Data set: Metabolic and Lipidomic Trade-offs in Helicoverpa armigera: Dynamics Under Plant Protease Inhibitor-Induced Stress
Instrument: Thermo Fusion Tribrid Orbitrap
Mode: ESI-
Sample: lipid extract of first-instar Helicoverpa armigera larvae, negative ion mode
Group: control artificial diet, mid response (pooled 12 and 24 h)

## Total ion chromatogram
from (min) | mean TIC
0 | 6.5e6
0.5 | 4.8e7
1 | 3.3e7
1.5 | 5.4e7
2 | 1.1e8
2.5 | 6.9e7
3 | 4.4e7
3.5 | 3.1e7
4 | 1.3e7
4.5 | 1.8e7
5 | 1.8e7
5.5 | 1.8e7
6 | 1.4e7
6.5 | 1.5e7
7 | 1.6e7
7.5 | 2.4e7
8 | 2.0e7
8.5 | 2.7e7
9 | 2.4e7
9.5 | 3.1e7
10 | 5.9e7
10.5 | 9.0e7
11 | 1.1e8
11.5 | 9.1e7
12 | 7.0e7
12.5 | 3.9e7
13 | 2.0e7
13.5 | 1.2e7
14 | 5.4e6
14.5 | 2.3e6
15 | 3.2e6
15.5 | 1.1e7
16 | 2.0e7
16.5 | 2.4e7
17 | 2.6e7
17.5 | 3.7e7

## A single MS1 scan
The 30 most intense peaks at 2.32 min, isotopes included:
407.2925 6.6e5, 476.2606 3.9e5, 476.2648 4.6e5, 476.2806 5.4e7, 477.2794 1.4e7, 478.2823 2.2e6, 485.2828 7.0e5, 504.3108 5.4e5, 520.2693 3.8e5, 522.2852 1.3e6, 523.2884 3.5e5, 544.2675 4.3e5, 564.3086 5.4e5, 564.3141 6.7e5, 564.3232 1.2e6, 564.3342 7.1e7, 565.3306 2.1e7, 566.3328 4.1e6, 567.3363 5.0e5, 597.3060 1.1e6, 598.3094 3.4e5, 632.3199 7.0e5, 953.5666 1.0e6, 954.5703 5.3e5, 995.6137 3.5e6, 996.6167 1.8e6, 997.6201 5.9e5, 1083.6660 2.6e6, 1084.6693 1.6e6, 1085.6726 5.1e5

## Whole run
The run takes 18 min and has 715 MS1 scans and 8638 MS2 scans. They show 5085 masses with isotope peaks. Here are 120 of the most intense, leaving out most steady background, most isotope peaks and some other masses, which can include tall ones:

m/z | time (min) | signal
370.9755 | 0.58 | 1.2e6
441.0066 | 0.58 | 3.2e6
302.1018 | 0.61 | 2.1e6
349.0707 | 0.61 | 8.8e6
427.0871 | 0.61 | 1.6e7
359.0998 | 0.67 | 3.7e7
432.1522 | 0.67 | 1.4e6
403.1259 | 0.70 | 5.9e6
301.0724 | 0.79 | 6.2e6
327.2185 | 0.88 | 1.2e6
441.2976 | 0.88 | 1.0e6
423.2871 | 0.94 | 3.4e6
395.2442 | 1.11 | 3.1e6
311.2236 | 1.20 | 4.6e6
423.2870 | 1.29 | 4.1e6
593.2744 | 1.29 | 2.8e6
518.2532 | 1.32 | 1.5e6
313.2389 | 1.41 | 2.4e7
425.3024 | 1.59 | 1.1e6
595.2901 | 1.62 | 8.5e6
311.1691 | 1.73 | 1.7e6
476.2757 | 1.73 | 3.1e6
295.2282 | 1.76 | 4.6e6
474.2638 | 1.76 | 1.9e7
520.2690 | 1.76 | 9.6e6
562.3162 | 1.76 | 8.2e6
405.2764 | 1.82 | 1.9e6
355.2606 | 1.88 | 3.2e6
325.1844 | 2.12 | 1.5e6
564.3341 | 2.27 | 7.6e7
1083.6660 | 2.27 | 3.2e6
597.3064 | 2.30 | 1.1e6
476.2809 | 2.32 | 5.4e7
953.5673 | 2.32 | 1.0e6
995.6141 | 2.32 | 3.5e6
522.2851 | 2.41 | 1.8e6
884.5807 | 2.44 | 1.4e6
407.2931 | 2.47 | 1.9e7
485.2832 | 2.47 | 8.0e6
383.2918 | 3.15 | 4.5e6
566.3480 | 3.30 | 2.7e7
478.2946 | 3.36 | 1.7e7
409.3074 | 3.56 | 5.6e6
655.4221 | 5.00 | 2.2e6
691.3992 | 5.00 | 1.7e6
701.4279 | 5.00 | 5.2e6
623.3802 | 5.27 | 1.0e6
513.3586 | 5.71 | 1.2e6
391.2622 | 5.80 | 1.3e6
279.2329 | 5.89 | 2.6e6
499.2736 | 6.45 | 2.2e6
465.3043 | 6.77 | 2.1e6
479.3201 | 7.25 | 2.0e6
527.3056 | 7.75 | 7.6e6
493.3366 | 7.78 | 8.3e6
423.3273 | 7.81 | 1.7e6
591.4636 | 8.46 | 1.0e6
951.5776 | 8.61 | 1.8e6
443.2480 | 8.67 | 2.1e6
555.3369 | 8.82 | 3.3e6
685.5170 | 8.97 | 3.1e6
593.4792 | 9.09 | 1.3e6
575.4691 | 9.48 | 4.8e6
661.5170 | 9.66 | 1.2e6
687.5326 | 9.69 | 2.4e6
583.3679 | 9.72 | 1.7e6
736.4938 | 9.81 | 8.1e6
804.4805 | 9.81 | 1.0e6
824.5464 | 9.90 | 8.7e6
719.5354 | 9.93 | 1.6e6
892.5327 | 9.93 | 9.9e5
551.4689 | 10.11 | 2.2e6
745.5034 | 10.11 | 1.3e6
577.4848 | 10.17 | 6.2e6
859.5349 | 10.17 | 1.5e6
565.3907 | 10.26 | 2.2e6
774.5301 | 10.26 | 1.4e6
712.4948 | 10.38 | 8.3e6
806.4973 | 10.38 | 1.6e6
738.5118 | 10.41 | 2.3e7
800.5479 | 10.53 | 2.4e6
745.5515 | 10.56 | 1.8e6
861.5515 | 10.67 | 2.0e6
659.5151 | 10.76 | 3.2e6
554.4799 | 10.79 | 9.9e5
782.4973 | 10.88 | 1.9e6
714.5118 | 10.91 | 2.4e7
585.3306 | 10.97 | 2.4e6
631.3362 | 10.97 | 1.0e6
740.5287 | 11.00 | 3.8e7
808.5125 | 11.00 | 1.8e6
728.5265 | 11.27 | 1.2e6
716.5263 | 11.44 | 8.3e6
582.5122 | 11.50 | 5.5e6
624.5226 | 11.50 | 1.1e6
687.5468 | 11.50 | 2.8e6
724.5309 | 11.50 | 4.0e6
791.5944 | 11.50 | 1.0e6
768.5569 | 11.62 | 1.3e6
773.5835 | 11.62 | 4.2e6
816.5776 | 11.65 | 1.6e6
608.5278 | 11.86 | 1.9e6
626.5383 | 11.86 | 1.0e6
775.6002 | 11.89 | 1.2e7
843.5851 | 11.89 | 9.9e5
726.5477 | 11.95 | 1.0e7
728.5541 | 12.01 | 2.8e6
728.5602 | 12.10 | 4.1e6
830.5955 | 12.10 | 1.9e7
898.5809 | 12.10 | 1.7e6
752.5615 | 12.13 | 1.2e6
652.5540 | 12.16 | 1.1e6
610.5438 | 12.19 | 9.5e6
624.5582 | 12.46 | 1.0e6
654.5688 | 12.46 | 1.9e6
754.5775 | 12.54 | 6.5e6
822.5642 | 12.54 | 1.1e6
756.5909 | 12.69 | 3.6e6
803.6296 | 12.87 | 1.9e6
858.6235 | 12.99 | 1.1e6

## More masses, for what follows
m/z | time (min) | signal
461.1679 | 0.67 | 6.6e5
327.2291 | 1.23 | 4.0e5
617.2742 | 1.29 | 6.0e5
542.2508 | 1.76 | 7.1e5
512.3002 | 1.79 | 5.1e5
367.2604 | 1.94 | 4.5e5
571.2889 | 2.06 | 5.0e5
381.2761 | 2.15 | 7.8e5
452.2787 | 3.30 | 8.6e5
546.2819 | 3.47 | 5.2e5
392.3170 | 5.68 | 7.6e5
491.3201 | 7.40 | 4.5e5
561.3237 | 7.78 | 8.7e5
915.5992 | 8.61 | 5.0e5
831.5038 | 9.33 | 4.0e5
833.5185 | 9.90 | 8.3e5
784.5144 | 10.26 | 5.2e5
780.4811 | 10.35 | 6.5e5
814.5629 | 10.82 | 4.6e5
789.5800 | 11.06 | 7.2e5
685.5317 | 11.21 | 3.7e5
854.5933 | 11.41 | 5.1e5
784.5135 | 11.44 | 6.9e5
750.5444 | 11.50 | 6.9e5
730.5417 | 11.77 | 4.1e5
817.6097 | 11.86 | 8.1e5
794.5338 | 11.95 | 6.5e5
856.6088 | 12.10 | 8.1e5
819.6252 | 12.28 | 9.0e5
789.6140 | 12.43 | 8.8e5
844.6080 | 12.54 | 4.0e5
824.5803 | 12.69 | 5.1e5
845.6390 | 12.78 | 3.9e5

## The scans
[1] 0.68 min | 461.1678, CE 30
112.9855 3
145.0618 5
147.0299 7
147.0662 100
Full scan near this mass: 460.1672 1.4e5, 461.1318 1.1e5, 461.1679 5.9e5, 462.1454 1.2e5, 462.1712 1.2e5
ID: [M+HCOO]- of C19H28O10; a weak lead is CCC(C)(O)C(O)C(=O)OCc1ccc(OC2OC(CO)C(O)C(O)C2O)cc1 or something close to it. (p = 0.53).
Possible structures for C19H28O10 [M+HCOO]- (probability): CCC(C)(O)C(O)C(=O)OCc1ccc(OC2OC(CO)C(O)C(O)C2O)cc1: 0.19; something else: 0.81
Peak assignments: m/z 147.0299 C5H7O5-; m/z 147.0662 C6H11O4-

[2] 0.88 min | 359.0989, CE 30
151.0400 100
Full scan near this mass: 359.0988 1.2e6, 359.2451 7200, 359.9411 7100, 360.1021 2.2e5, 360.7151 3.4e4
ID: [M+HCOO]- of C14H18O8; a weak lead is COC(=O)c1ccc(OC2OC(CO)C(O)C(O)C2O)cc1 or something close to it. (p = 0.66). Class: Organooxygen compounds.
Peak assignments: m/z 151.0400 C8H7O3-

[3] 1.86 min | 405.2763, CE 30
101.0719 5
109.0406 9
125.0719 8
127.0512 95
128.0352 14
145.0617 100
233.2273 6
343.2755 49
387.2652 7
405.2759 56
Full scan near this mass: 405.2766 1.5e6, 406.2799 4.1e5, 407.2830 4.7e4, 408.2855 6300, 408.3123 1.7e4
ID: Probably FA 18:3 amide of glutamine, C23H38N2O4, as [M-H]-. (p = 0.73).
Peak assignments: m/z 101.0719 C4H9N2O-; m/z 109.0406 C5H5N2O-; m/z 125.0719 C6H9N2O-; m/z 127.0512 C5H7N2O2-; m/z 128.0352 C5H6NO3-; m/z 145.0617 C5H9N2O3-; m/z 233.2273 C17H29-; m/z 343.2755 C22H35N2O- loss of CH2O3; m/z 387.2652 C23H35N2O3- loss of H2O; m/z 405.2759 C23H37N2O4- precursor

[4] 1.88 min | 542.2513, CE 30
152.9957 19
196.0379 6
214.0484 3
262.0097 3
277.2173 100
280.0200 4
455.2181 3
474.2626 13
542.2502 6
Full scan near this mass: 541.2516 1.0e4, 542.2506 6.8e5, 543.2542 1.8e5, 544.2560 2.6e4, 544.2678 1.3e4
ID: Probably LPE 18:3, C23H42NO7P, as [M-H+HCOONa]-. Another ion of the same compound would help confirm this. (p = 0.81).
Peak assignments: m/z 277.2173 C18H29O2-; m/z 474.2626 C23H41NO7P- loss of CHNaO2; m/z 542.2502 C24H42NNaO9P- precursor

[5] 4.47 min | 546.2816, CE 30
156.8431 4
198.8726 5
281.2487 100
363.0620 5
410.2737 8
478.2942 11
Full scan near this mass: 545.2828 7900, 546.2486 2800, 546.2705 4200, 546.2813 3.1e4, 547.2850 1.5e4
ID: Probably LPE 18:1, C23H46NO7P, as [M-H+HCOONa]-. Another ion of the same compound would help confirm this. (p = 0.85).
Peak assignments: m/z 281.2487 C18H33O2-; m/z 478.2942 C23H45NO7P- loss of CHNaO2

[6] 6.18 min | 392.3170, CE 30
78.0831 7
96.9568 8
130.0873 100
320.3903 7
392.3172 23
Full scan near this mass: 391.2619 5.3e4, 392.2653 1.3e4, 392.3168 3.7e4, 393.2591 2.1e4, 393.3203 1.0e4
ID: Probably FA 18:2 amide of leucine, C24H43NO3, as [M-H]-. (p = 0.81).
Peak assignments: m/z 130.0873 C6H12NO2-; m/z 392.3172 C24H42NO3- precursor

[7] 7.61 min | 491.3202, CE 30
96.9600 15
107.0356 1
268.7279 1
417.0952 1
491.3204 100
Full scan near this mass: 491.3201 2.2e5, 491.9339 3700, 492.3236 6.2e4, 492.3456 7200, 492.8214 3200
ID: [M-H]- of C29H48O4S; probably CCC(C=CC(C)C1CCC2C3CC=C4CC(OS(=O)(=O)O)CCC4(C)C3CCC12C)C(C)C or a near isomer. (p = 0.81). Class: Steroids and steroid derivatives.
Possible structures for C29H48O4S [M-H]- (probability): CCC(C=CC(C)C1CCC2C3CC=C4CC(OS(=O)(=O)O)CCC4(C)C3CCC12C)C(C)C: 0.40; C=C(C)C(C)C(C)CC(C)C1CCC2C3CC=C4CC(OS(=O)(=O)O)CCC4(C)C3CCC12C: 0.09; CC(C)C(CCC(C)C1CCC2C3CC=C4C5CC5(C)CCC4(C)C3CCC12C)OS(=O)(=O)O: 0.08; Hymenosulfate, CC(=CC(C)C1CCC2C3CC=C4CC(OS(=O)(=O)O)CCC4(C)C3CCC12C)C(C)C(C)C: 0.08; C=C(C)C(C)C=CC(C)C1CCC2(C)C3CCC4CC(OS(=O)(=O)O)CCC4(C)C3CCC12C: 0.05; something else: 0.30
Peak assignments: m/z 96.9600 HO4S-; m/z 107.0356 C3H7O4-; m/z 491.3204 C29H47O4S- precursor

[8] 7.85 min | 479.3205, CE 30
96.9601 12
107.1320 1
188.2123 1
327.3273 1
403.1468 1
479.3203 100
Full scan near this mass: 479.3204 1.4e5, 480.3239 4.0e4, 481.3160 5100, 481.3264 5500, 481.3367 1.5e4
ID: [M-H]- of C28H48O4S; probably CC(C)C(C)CCC(C)C1CCC2C3CC=C4CC(OS(=O)(=O)O)CCC4(C)C3CCC12C or a near isomer. (p = 0.81). Class: Steroids and steroid derivatives.
Possible structures for C28H48O4S [M-H]- (probability): CC(C)C(C)CCC(C)C1CCC2C3CC=C4CC(OS(=O)(=O)O)CCC4(C)C3CCC12C: 0.27; C=C(CCC(C)C1CCC2C3CCC4CC(OS(=O)(=O)O)CCC4(C)C3CCC12C)C(C)C: 0.05; something else: 0.68
Peak assignments: m/z 96.9601 HO4S-; m/z 327.3273 C21H43O2-; m/z 479.3203 C28H47O4S- precursor

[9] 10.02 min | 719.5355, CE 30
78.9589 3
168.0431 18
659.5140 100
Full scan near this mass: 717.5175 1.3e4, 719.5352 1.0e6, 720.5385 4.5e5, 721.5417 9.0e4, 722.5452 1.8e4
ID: Probably SM 32:1;O2, C37H75N2O6P, as [M+HCOO]-. (p = 0.87).
Peak assignments: m/z 168.0431 C4H11NO4P-; m/z 659.5140 C36H72N2O6P- loss of C2H4O2

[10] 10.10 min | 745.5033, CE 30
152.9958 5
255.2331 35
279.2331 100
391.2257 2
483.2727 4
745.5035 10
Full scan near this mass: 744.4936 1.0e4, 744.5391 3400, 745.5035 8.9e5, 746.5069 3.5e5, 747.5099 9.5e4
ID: Fragments are those of a phosphatidylglycerol (or its isomer BMP). Mass fits PG 16:0_18:2, C40H75O10P, as [M-H]-.
Peak assignments: m/z 152.9958 C3H6O5P-; m/z 255.2331 C16H31O2-; m/z 279.2331 C18H31O2-; m/z 745.5035 C40H74O10P- precursor

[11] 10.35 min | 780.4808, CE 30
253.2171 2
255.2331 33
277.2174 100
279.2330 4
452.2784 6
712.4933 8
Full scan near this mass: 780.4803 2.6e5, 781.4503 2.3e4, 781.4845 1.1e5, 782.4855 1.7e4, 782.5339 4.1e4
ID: Lipid PE 34:3 (C39H72NO8P, [M-H+HCOONa]-); chains and positions are not fixed. Another ion of the same compound would help confirm this. (p = 0.91).
Peak assignments: m/z 255.2331 C16H31O2-; m/z 277.2174 C18H29O2-; m/z 279.2330 C18H31O2-; m/z 712.4933 C39H71NO8P- loss of CHNaO2

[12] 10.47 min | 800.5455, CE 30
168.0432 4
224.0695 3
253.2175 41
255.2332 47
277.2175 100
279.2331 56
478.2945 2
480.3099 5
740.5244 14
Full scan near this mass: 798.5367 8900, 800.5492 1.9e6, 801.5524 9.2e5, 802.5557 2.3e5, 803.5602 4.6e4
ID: PC 34:3, C42H78NO8P, [M+HCOO]-; phosphatidylcholine by its class-specific fragments. Sum composition; the individual chains are not resolved.
Peak assignments: m/z 253.2175 C16H29O2-; m/z 255.2332 C16H31O2-; m/z 277.2175 C18H29O2-; m/z 279.2331 C18H31O2-; m/z 480.3099 C23H47NO7P-; m/z 740.5244 C41H75NO8P- loss of C2H4O2

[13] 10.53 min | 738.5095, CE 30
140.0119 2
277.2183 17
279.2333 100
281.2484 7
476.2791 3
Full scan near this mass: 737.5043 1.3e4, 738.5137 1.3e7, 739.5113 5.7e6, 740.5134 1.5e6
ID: Fragments are those of a phosphatidylethanolamine. Mass fits PE 18:2_18:2, C41H74NO8P, as [M-H]-. Double-bond positions are not determined.
Peak assignments: m/z 277.2183 C18H29O2-; m/z 279.2333 C18H31O2-; m/z 281.2484 C18H33O2-

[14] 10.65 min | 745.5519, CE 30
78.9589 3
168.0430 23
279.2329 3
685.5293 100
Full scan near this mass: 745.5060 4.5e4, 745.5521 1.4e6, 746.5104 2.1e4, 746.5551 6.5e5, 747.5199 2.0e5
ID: Level 3: SM 34:2;O2 | C39H77N2O6P | [M+HCOO]-. Sum composition; the individual chains are not resolved.
Peak assignments: m/z 168.0430 C4H11NO4P-; m/z 685.5293 C38H74N2O6P- loss of C2H4O2

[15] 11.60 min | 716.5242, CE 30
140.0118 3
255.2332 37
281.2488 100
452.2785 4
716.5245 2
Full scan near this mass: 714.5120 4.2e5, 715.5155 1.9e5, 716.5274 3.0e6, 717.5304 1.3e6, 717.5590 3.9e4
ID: phosphatidylethanolamine; PE 16:0_18:1; C39H76NO8P; [M-H]-. Chain lengths come from the fragments; sn-positions and double-bond positions are open.
Peak assignments: m/z 255.2332 C16H31O2-; m/z 281.2488 C18H33O2-; m/z 716.5245 C39H75NO8P- precursor

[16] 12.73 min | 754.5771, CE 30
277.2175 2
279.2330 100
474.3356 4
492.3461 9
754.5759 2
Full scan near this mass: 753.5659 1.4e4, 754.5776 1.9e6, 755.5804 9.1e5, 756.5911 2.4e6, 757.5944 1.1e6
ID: Lipid PE O-38:3 (C43H82NO7P, [M-H]-); chains and positions are not fixed. (p = 0.92).
Peak assignments: m/z 279.2330 C18H31O2-; m/z 474.3356 C25H49NO5P-; m/z 492.3461 C25H51NO6P-; m/z 754.5759 C43H81NO7P- precursor

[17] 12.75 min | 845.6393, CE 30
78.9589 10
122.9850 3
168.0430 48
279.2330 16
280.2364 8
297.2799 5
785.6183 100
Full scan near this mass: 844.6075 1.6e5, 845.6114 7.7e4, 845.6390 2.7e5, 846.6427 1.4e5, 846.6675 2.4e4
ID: Tentatively the lipid SM 40:2;O3 (C45H89N2O7P, [M+HCOO]-). (p = 0.83).
Peak assignments: m/z 78.9589 O3P-; m/z 168.0430 C4H11NO4P-; m/z 279.2330 C18H31O2-; m/z 297.2799 C19H37O2-; m/z 785.6183 C44H86N2O7P- loss of C2H4O2

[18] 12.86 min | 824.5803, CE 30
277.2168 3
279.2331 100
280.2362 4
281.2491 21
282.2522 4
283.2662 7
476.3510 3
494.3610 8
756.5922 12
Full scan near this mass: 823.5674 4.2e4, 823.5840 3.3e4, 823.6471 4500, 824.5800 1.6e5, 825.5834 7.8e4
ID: Probably PE O-38:2, C43H84NO7P, as [M-H+HCOONa]-. Another ion of the same compound would help confirm this. (p = 0.87).
Peak assignments: m/z 279.2331 C18H31O2-; m/z 281.2491 C18H33O2-; m/z 494.3610 C25H53NO6P-

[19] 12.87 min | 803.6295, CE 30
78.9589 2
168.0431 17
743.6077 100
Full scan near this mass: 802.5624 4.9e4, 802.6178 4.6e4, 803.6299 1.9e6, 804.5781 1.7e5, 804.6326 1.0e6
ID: Lipid SM 38:1;O2 (C43H87N2O6P, [M+HCOO]-); chains and positions are not fixed. (p = 0.99).
Peak assignments: m/z 168.0431 C4H11NO4P-; m/z 743.6077 C42H84N2O6P- loss of C2H4O2

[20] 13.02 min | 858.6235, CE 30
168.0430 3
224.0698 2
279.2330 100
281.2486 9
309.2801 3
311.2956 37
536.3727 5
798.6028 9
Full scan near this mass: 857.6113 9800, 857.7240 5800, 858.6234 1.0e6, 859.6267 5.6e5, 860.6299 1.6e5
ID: The fragments point to phosphatidylcholine: PC 18:2_20:0, C46H88NO8P, [M+HCOO]-. Chain lengths come from the fragments; sn-positions and double-bond positions are open.
Peak assignments: m/z 279.2330 C18H31O2-; m/z 281.2486 C18H33O2-; m/z 311.2956 C20H39O2-; m/z 536.3727 C27H55NO7P-; m/z 798.6028 C45H85NO8P- loss of C2H4O2

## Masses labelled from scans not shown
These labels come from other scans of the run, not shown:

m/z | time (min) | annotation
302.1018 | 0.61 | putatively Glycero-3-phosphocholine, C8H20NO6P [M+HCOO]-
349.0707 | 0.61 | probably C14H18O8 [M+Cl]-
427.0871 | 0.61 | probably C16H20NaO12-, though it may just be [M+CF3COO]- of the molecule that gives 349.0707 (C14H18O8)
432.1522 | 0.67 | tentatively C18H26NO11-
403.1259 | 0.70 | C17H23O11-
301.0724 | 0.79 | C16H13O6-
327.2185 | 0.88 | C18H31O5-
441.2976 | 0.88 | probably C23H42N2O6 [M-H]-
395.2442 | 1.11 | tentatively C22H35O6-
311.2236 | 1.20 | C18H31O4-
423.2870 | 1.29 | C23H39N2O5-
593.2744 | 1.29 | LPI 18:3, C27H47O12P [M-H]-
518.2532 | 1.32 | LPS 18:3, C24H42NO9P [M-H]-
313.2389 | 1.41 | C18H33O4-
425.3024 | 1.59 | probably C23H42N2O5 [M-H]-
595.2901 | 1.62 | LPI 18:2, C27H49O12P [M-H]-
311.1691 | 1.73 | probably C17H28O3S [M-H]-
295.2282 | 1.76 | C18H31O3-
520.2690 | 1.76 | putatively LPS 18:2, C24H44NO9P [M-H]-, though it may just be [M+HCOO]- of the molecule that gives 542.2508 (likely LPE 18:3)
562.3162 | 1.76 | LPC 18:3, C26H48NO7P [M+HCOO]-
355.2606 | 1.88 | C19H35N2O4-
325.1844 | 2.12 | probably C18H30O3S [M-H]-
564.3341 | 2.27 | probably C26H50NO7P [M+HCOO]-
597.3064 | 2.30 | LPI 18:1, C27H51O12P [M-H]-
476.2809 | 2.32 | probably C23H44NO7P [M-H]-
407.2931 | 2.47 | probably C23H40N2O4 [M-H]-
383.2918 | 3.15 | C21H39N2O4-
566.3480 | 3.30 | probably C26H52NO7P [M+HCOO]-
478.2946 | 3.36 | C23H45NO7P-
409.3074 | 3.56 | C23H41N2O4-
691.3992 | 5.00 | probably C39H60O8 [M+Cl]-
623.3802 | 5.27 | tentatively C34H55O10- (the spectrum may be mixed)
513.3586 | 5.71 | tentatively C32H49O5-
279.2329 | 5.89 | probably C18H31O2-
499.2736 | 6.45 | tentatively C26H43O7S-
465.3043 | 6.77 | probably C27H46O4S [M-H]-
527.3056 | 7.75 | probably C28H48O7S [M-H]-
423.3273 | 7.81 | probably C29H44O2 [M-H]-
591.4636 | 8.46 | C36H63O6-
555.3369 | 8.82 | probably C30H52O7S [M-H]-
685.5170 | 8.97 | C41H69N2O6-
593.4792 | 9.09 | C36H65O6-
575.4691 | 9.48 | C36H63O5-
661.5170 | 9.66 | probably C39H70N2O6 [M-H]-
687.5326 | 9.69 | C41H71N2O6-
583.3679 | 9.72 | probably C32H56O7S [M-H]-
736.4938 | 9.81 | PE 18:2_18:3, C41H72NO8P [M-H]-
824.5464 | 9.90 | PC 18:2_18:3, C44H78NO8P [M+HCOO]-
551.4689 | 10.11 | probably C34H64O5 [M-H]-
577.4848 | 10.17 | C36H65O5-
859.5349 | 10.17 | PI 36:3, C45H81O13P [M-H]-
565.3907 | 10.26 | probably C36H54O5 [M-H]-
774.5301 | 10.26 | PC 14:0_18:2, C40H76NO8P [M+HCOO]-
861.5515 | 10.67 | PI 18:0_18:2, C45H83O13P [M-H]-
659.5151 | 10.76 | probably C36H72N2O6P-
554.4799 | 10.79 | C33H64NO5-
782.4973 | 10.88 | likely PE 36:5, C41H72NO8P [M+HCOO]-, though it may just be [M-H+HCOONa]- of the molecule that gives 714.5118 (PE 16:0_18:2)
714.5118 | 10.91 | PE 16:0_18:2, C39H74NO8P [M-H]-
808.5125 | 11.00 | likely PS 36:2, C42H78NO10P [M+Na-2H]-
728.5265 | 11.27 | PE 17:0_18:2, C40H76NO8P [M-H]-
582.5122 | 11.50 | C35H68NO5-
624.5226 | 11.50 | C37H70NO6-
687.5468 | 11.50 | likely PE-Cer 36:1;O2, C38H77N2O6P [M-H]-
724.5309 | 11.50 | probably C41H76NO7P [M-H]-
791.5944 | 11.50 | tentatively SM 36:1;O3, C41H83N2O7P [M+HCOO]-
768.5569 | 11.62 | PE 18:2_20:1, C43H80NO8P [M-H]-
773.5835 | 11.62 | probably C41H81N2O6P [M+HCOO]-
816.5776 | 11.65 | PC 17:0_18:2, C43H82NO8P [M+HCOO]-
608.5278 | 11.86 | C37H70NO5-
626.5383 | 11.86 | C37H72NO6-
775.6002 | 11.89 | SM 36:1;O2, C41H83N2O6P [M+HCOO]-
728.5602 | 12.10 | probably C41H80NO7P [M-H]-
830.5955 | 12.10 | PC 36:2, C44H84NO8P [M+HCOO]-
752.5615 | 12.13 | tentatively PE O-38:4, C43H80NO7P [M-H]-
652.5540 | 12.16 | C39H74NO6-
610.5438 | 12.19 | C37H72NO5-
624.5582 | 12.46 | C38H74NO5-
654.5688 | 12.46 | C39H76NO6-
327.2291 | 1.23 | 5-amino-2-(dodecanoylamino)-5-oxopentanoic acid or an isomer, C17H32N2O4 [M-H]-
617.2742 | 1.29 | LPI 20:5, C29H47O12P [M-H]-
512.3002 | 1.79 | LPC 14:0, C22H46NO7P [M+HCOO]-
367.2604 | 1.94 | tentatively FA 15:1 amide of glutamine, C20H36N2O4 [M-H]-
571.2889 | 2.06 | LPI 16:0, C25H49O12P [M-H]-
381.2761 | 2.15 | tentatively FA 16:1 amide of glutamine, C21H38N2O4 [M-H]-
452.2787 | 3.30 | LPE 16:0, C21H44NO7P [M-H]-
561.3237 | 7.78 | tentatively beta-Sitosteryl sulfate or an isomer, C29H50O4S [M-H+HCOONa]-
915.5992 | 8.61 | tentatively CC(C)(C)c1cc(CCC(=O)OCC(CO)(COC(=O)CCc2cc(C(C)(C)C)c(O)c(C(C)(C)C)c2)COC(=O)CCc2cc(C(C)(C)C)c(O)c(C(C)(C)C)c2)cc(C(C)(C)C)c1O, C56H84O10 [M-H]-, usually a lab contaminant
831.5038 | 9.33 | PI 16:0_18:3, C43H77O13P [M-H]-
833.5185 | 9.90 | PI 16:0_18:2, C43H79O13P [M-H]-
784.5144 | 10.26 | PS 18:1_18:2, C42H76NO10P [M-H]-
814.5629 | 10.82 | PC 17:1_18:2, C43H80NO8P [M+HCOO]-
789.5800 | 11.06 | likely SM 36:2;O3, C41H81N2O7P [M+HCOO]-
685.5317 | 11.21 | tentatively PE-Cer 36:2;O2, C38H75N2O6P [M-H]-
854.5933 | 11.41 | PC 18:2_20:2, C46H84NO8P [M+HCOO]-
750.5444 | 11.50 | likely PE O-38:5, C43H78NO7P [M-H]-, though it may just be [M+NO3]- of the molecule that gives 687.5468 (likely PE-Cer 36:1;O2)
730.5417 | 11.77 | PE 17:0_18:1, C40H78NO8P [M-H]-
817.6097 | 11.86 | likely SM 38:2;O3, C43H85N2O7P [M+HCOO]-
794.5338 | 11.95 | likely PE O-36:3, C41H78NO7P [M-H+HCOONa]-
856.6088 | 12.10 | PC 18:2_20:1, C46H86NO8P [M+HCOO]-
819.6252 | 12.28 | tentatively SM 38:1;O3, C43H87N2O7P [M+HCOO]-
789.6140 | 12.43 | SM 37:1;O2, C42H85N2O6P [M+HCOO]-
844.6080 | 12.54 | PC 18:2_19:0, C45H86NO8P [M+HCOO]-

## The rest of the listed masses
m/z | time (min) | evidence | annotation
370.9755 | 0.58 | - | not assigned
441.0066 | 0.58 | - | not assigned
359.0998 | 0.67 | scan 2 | tentatively COC(=O)c1ccc(OC2OC(CO)C(O)C(O)C2O)cc1 or an isomer, C14H18O8 [M+HCOO]-
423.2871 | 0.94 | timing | probably [M-H-H2O]- of the molecule that gives 441.2976 (C23H42N2O6)
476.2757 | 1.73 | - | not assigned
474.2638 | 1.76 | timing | probably [M-H]- of the molecule that gives 542.2508 (likely LPE 18:3)
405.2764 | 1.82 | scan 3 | likely FA 18:3 amide of glutamine, C23H38N2O4 [M-H]-
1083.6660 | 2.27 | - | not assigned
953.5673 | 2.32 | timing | probably [2M-H]- of the molecule that gives 476.2809 (C23H44NO7P)
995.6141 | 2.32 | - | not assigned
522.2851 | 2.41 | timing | probably [M+HCOO]- of the molecule that gives 476.2809 (C23H44NO7P)
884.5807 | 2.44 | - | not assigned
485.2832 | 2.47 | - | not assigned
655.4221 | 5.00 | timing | probably [M-H]- of the molecule that gives 691.3992 (C39H60O8)
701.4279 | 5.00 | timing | probably [M+HCOO]- of the molecule that gives 691.3992 (C39H60O8)
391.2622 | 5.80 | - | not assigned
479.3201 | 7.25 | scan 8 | likely CC(C)C(C)CCC(C)C1CCC2C3CC=C4CC(OS(=O)(=O)O)CCC4(C)C3CCC12C or an isomer, C28H48O4S [M-H]-
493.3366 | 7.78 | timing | probably [M-H]- of the molecule that gives 561.3237 (tentatively beta-Sitosteryl sulfate or an isomer)
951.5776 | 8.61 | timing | probably [M+Cl]- of the molecule that gives 915.5992 (C56H84O10), usually a lab contaminant
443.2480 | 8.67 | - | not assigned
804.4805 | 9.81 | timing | probably [M-H+HCOONa]- of the molecule that gives 736.4938 (PE 18:2_18:3)
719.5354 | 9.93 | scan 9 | likely SM 32:1;O2, C37H75N2O6P [M+HCOO]-
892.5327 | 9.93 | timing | probably [M+HCOO+HCOONa]- of the molecule that gives 824.5464 (PC 18:2_18:3)
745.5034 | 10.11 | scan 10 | PG 16:0_18:2 or its isomer BMP, C40H75O10P [M-H]-
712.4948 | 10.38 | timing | probably [M-H]- of the molecule that gives 780.4811 (likely PE 34:3)
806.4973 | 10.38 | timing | probably [M-H+HCOONa]- of the molecule that gives 738.5118 (PE 18:2_18:2)
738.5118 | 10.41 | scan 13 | PE 18:2_18:2, C41H74NO8P [M-H]-
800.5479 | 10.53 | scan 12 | PC 34:3, C42H78NO8P [M+HCOO]-
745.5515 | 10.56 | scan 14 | SM 34:2;O2, C39H77N2O6P [M+HCOO]-
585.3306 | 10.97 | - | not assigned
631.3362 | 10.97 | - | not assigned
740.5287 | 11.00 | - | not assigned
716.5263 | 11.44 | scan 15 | PE 16:0_18:1, C39H76NO8P [M-H]-
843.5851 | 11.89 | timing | probably [M+HCOO+HCOONa]- of the molecule that gives 775.6002 (SM 36:1;O2)
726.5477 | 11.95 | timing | probably [M-H]- of the molecule that gives 794.5338 (likely PE O-36:3)
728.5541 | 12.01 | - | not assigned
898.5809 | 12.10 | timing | probably [M+HCOO+HCOONa]- of the molecule that gives 830.5955 (PC 36:2)
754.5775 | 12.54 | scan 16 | PE O-38:3, C43H82NO7P [M-H]-
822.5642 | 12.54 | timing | probably [M-H+HCOONa]- of the molecule that gives 754.5775 (PE O-38:3)
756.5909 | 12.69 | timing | probably [M-H]- of the molecule that gives 824.5803 (likely PE O-38:2)
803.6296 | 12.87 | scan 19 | SM 38:1;O2, C43H87N2O6P [M+HCOO]-
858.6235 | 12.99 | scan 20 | PC 18:2_20:0, C46H88NO8P [M+HCOO]-
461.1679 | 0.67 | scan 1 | tentatively CCC(C)(O)C(O)C(=O)OCc1ccc(OC2OC(CO)C(O)C(O)C2O)cc1 or an isomer, C19H28O10 [M+HCOO]-
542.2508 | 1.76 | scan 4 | likely LPE 18:3, C23H42NO7P [M-H+HCOONa]-
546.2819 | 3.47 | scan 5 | likely LPE 18:1, C23H46NO7P [M-H+HCOONa]-
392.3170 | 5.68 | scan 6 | likely FA 18:2 amide of leucine, C24H43NO3 [M-H]-
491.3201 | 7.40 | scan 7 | likely CCC(C=CC(C)C1CCC2C3CC=C4CC(OS(=O)(=O)O)CCC4(C)C3CCC12C)C(C)C or an isomer, C29H48O4S [M-H]-
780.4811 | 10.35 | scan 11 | likely PE 34:3, C39H72NO8P [M-H+HCOONa]-
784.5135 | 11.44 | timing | probably [M-H+HCOONa]- of the molecule that gives 716.5263 (PE 16:0_18:1)
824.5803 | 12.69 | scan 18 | likely PE O-38:2, C43H84NO7P [M-H+HCOONa]-
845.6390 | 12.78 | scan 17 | tentatively SM 40:2;O3, C45H89N2O7P [M+HCOO]-

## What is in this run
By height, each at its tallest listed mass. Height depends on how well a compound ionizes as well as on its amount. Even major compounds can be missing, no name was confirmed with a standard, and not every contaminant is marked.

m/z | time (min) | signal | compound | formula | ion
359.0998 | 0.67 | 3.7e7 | tentatively COC(=O)c1ccc(OC2OC(CO)C(O)C(O)C2O)cc1 or an isomer | C14H18O8 | [M+HCOO]-
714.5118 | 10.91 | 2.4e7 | PE 16:0_18:2 | C39H74NO8P | [M-H]-
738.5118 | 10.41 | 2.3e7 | PE 18:2_18:2 | C41H74NO8P | [M-H]-
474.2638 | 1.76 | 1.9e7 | likely LPE 18:3 | C23H42NO7P | probably [M-H]-
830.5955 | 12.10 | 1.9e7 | PC 36:2 | C44H84NO8P | [M+HCOO]-
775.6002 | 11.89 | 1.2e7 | SM 36:1;O2 | C41H83N2O6P | [M+HCOO]-
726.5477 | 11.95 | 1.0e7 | likely PE O-36:3 | C41H78NO7P | probably [M-H]-
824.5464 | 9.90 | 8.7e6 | PC 18:2_18:3 | C44H78NO8P | [M+HCOO]-
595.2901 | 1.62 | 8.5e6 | LPI 18:2 | C27H49O12P | [M-H]-
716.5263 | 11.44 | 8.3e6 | PE 16:0_18:1 | C39H76NO8P | [M-H]-
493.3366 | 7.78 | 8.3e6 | tentatively beta-Sitosteryl sulfate or an isomer | C29H50O4S | probably [M-H]-
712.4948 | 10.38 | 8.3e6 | likely PE 34:3 | C39H72NO8P | probably [M-H]-
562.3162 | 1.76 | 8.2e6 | LPC 18:3 | C26H48NO7P | [M+HCOO]-
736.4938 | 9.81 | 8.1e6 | PE 18:2_18:3 | C41H72NO8P | [M-H]-
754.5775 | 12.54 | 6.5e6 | PE O-38:3 | C43H82NO7P | [M-H]-
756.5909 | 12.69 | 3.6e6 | likely PE O-38:2 | C43H84NO7P | probably [M-H]-
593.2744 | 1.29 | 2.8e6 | LPI 18:3 | C27H47O12P | [M-H]-
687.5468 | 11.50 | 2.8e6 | likely PE-Cer 36:1;O2 | C38H77N2O6P | [M-H]-
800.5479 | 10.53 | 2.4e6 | PC 34:3 | C42H78NO8P | [M+HCOO]-
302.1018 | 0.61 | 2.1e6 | putatively Glycero-3-phosphocholine | C8H20NO6P | [M+HCOO]-
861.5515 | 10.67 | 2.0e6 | PI 18:0_18:2 | C45H83O13P | [M-H]-
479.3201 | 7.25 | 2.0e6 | likely CC(C)C(C)CCC(C)C1CCC2C3CC=C4CC(OS(=O)(=O)O)CCC4(C)C3CCC12C or an isomer | C28H48O4S | [M-H]-
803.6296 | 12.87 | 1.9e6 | SM 38:1;O2 | C43H87N2O6P | [M+HCOO]-
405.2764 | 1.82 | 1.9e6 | likely FA 18:3 amide of glutamine | C23H38N2O4 | [M-H]-
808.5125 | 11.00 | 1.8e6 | likely PS 36:2 | C42H78NO10P | [M+Na-2H]-
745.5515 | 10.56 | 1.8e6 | SM 34:2;O2 | C39H77N2O6P | [M+HCOO]-
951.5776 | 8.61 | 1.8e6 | tentatively CC(C)(C)c1cc(CCC(=O)OCC(CO)(COC(=O)CCc2cc(C(C)(C)C)c(O)c(C(C)(C)C)c2)COC(=O)CCc2cc(C(C)(C)C)c(O)c(C(C)(C)C)c2)cc(C(C)(C)C)c1O, usually a lab contaminant | C56H84O10 | probably [M+Cl]-
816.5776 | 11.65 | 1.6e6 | PC 17:0_18:2 | C43H82NO8P | [M+HCOO]-
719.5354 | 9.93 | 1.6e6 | likely SM 32:1;O2 | C37H75N2O6P | [M+HCOO]-
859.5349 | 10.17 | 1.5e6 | PI 36:3 | C45H81O13P | [M-H]-
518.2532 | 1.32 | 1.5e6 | LPS 18:3 | C24H42NO9P | [M-H]-
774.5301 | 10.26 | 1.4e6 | PC 14:0_18:2 | C40H76NO8P | [M+HCOO]-
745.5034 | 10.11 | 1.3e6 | PG 16:0_18:2 or its isomer BMP | C40H75O10P | [M-H]-
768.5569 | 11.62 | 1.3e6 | PE 18:2_20:1 | C43H80NO8P | [M-H]-
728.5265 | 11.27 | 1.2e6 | PE 17:0_18:2 | C40H76NO8P | [M-H]-
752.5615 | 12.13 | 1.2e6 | tentatively PE O-38:4 | C43H80NO7P | [M-H]-
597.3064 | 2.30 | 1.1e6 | LPI 18:1 | C27H51O12P | [M-H]-
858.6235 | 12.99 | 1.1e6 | PC 18:2_20:0 | C46H88NO8P | [M+HCOO]-
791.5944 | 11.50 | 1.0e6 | tentatively SM 36:1;O3 | C41H83N2O7P | [M+HCOO]-
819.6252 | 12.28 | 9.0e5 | tentatively SM 38:1;O3 | C43H87N2O7P | [M+HCOO]-
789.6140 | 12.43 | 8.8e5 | SM 37:1;O2 | C42H85N2O6P | [M+HCOO]-
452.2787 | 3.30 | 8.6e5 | LPE 16:0 | C21H44NO7P | [M-H]-
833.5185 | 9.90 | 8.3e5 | PI 16:0_18:2 | C43H79O13P | [M-H]-
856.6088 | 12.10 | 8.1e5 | PC 18:2_20:1 | C46H86NO8P | [M+HCOO]-
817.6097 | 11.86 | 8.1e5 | likely SM 38:2;O3 | C43H85N2O7P | [M+HCOO]-
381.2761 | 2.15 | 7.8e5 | tentatively FA 16:1 amide of glutamine | C21H38N2O4 | [M-H]-
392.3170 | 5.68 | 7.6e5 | likely FA 18:2 amide of leucine | C24H43NO3 | [M-H]-
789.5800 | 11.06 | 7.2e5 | likely SM 36:2;O3 | C41H81N2O7P | [M+HCOO]-
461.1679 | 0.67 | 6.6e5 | tentatively CCC(C)(O)C(O)C(=O)OCc1ccc(OC2OC(CO)C(O)C(O)C2O)cc1 or an isomer | C19H28O10 | [M+HCOO]-
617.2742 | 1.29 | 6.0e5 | LPI 20:5 | C29H47O12P | [M-H]-
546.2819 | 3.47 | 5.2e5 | likely LPE 18:1 | C23H46NO7P | [M-H+HCOONa]-
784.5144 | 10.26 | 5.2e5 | PS 18:1_18:2 | C42H76NO10P | [M-H]-
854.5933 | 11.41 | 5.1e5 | PC 18:2_20:2 | C46H84NO8P | [M+HCOO]-
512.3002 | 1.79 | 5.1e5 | LPC 14:0 | C22H46NO7P | [M+HCOO]-
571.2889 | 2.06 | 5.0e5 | LPI 16:0 | C25H49O12P | [M-H]-
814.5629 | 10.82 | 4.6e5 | PC 17:1_18:2 | C43H80NO8P | [M+HCOO]-
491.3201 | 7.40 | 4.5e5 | likely CCC(C=CC(C)C1CCC2C3CC=C4CC(OS(=O)(=O)O)CCC4(C)C3CCC12C)C(C)C or an isomer | C29H48O4S | [M-H]-
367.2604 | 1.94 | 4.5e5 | tentatively FA 15:1 amide of glutamine | C20H36N2O4 | [M-H]-
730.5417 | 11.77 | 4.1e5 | PE 17:0_18:1 | C40H78NO8P | [M-H]-
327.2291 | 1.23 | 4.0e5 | 5-amino-2-(dodecanoylamino)-5-oxopentanoic acid or an isomer | C17H32N2O4 | [M-H]-
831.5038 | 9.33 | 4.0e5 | PI 16:0_18:3 | C43H77O13P | [M-H]-
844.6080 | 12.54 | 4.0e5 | PC 18:2_19:0 | C45H86NO8P | [M+HCOO]-
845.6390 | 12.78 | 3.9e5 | tentatively SM 40:2;O3 | C45H89N2O7P | [M+HCOO]-
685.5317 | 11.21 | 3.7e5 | tentatively PE-Cer 36:2;O2 | C38H75N2O6P | [M-H]-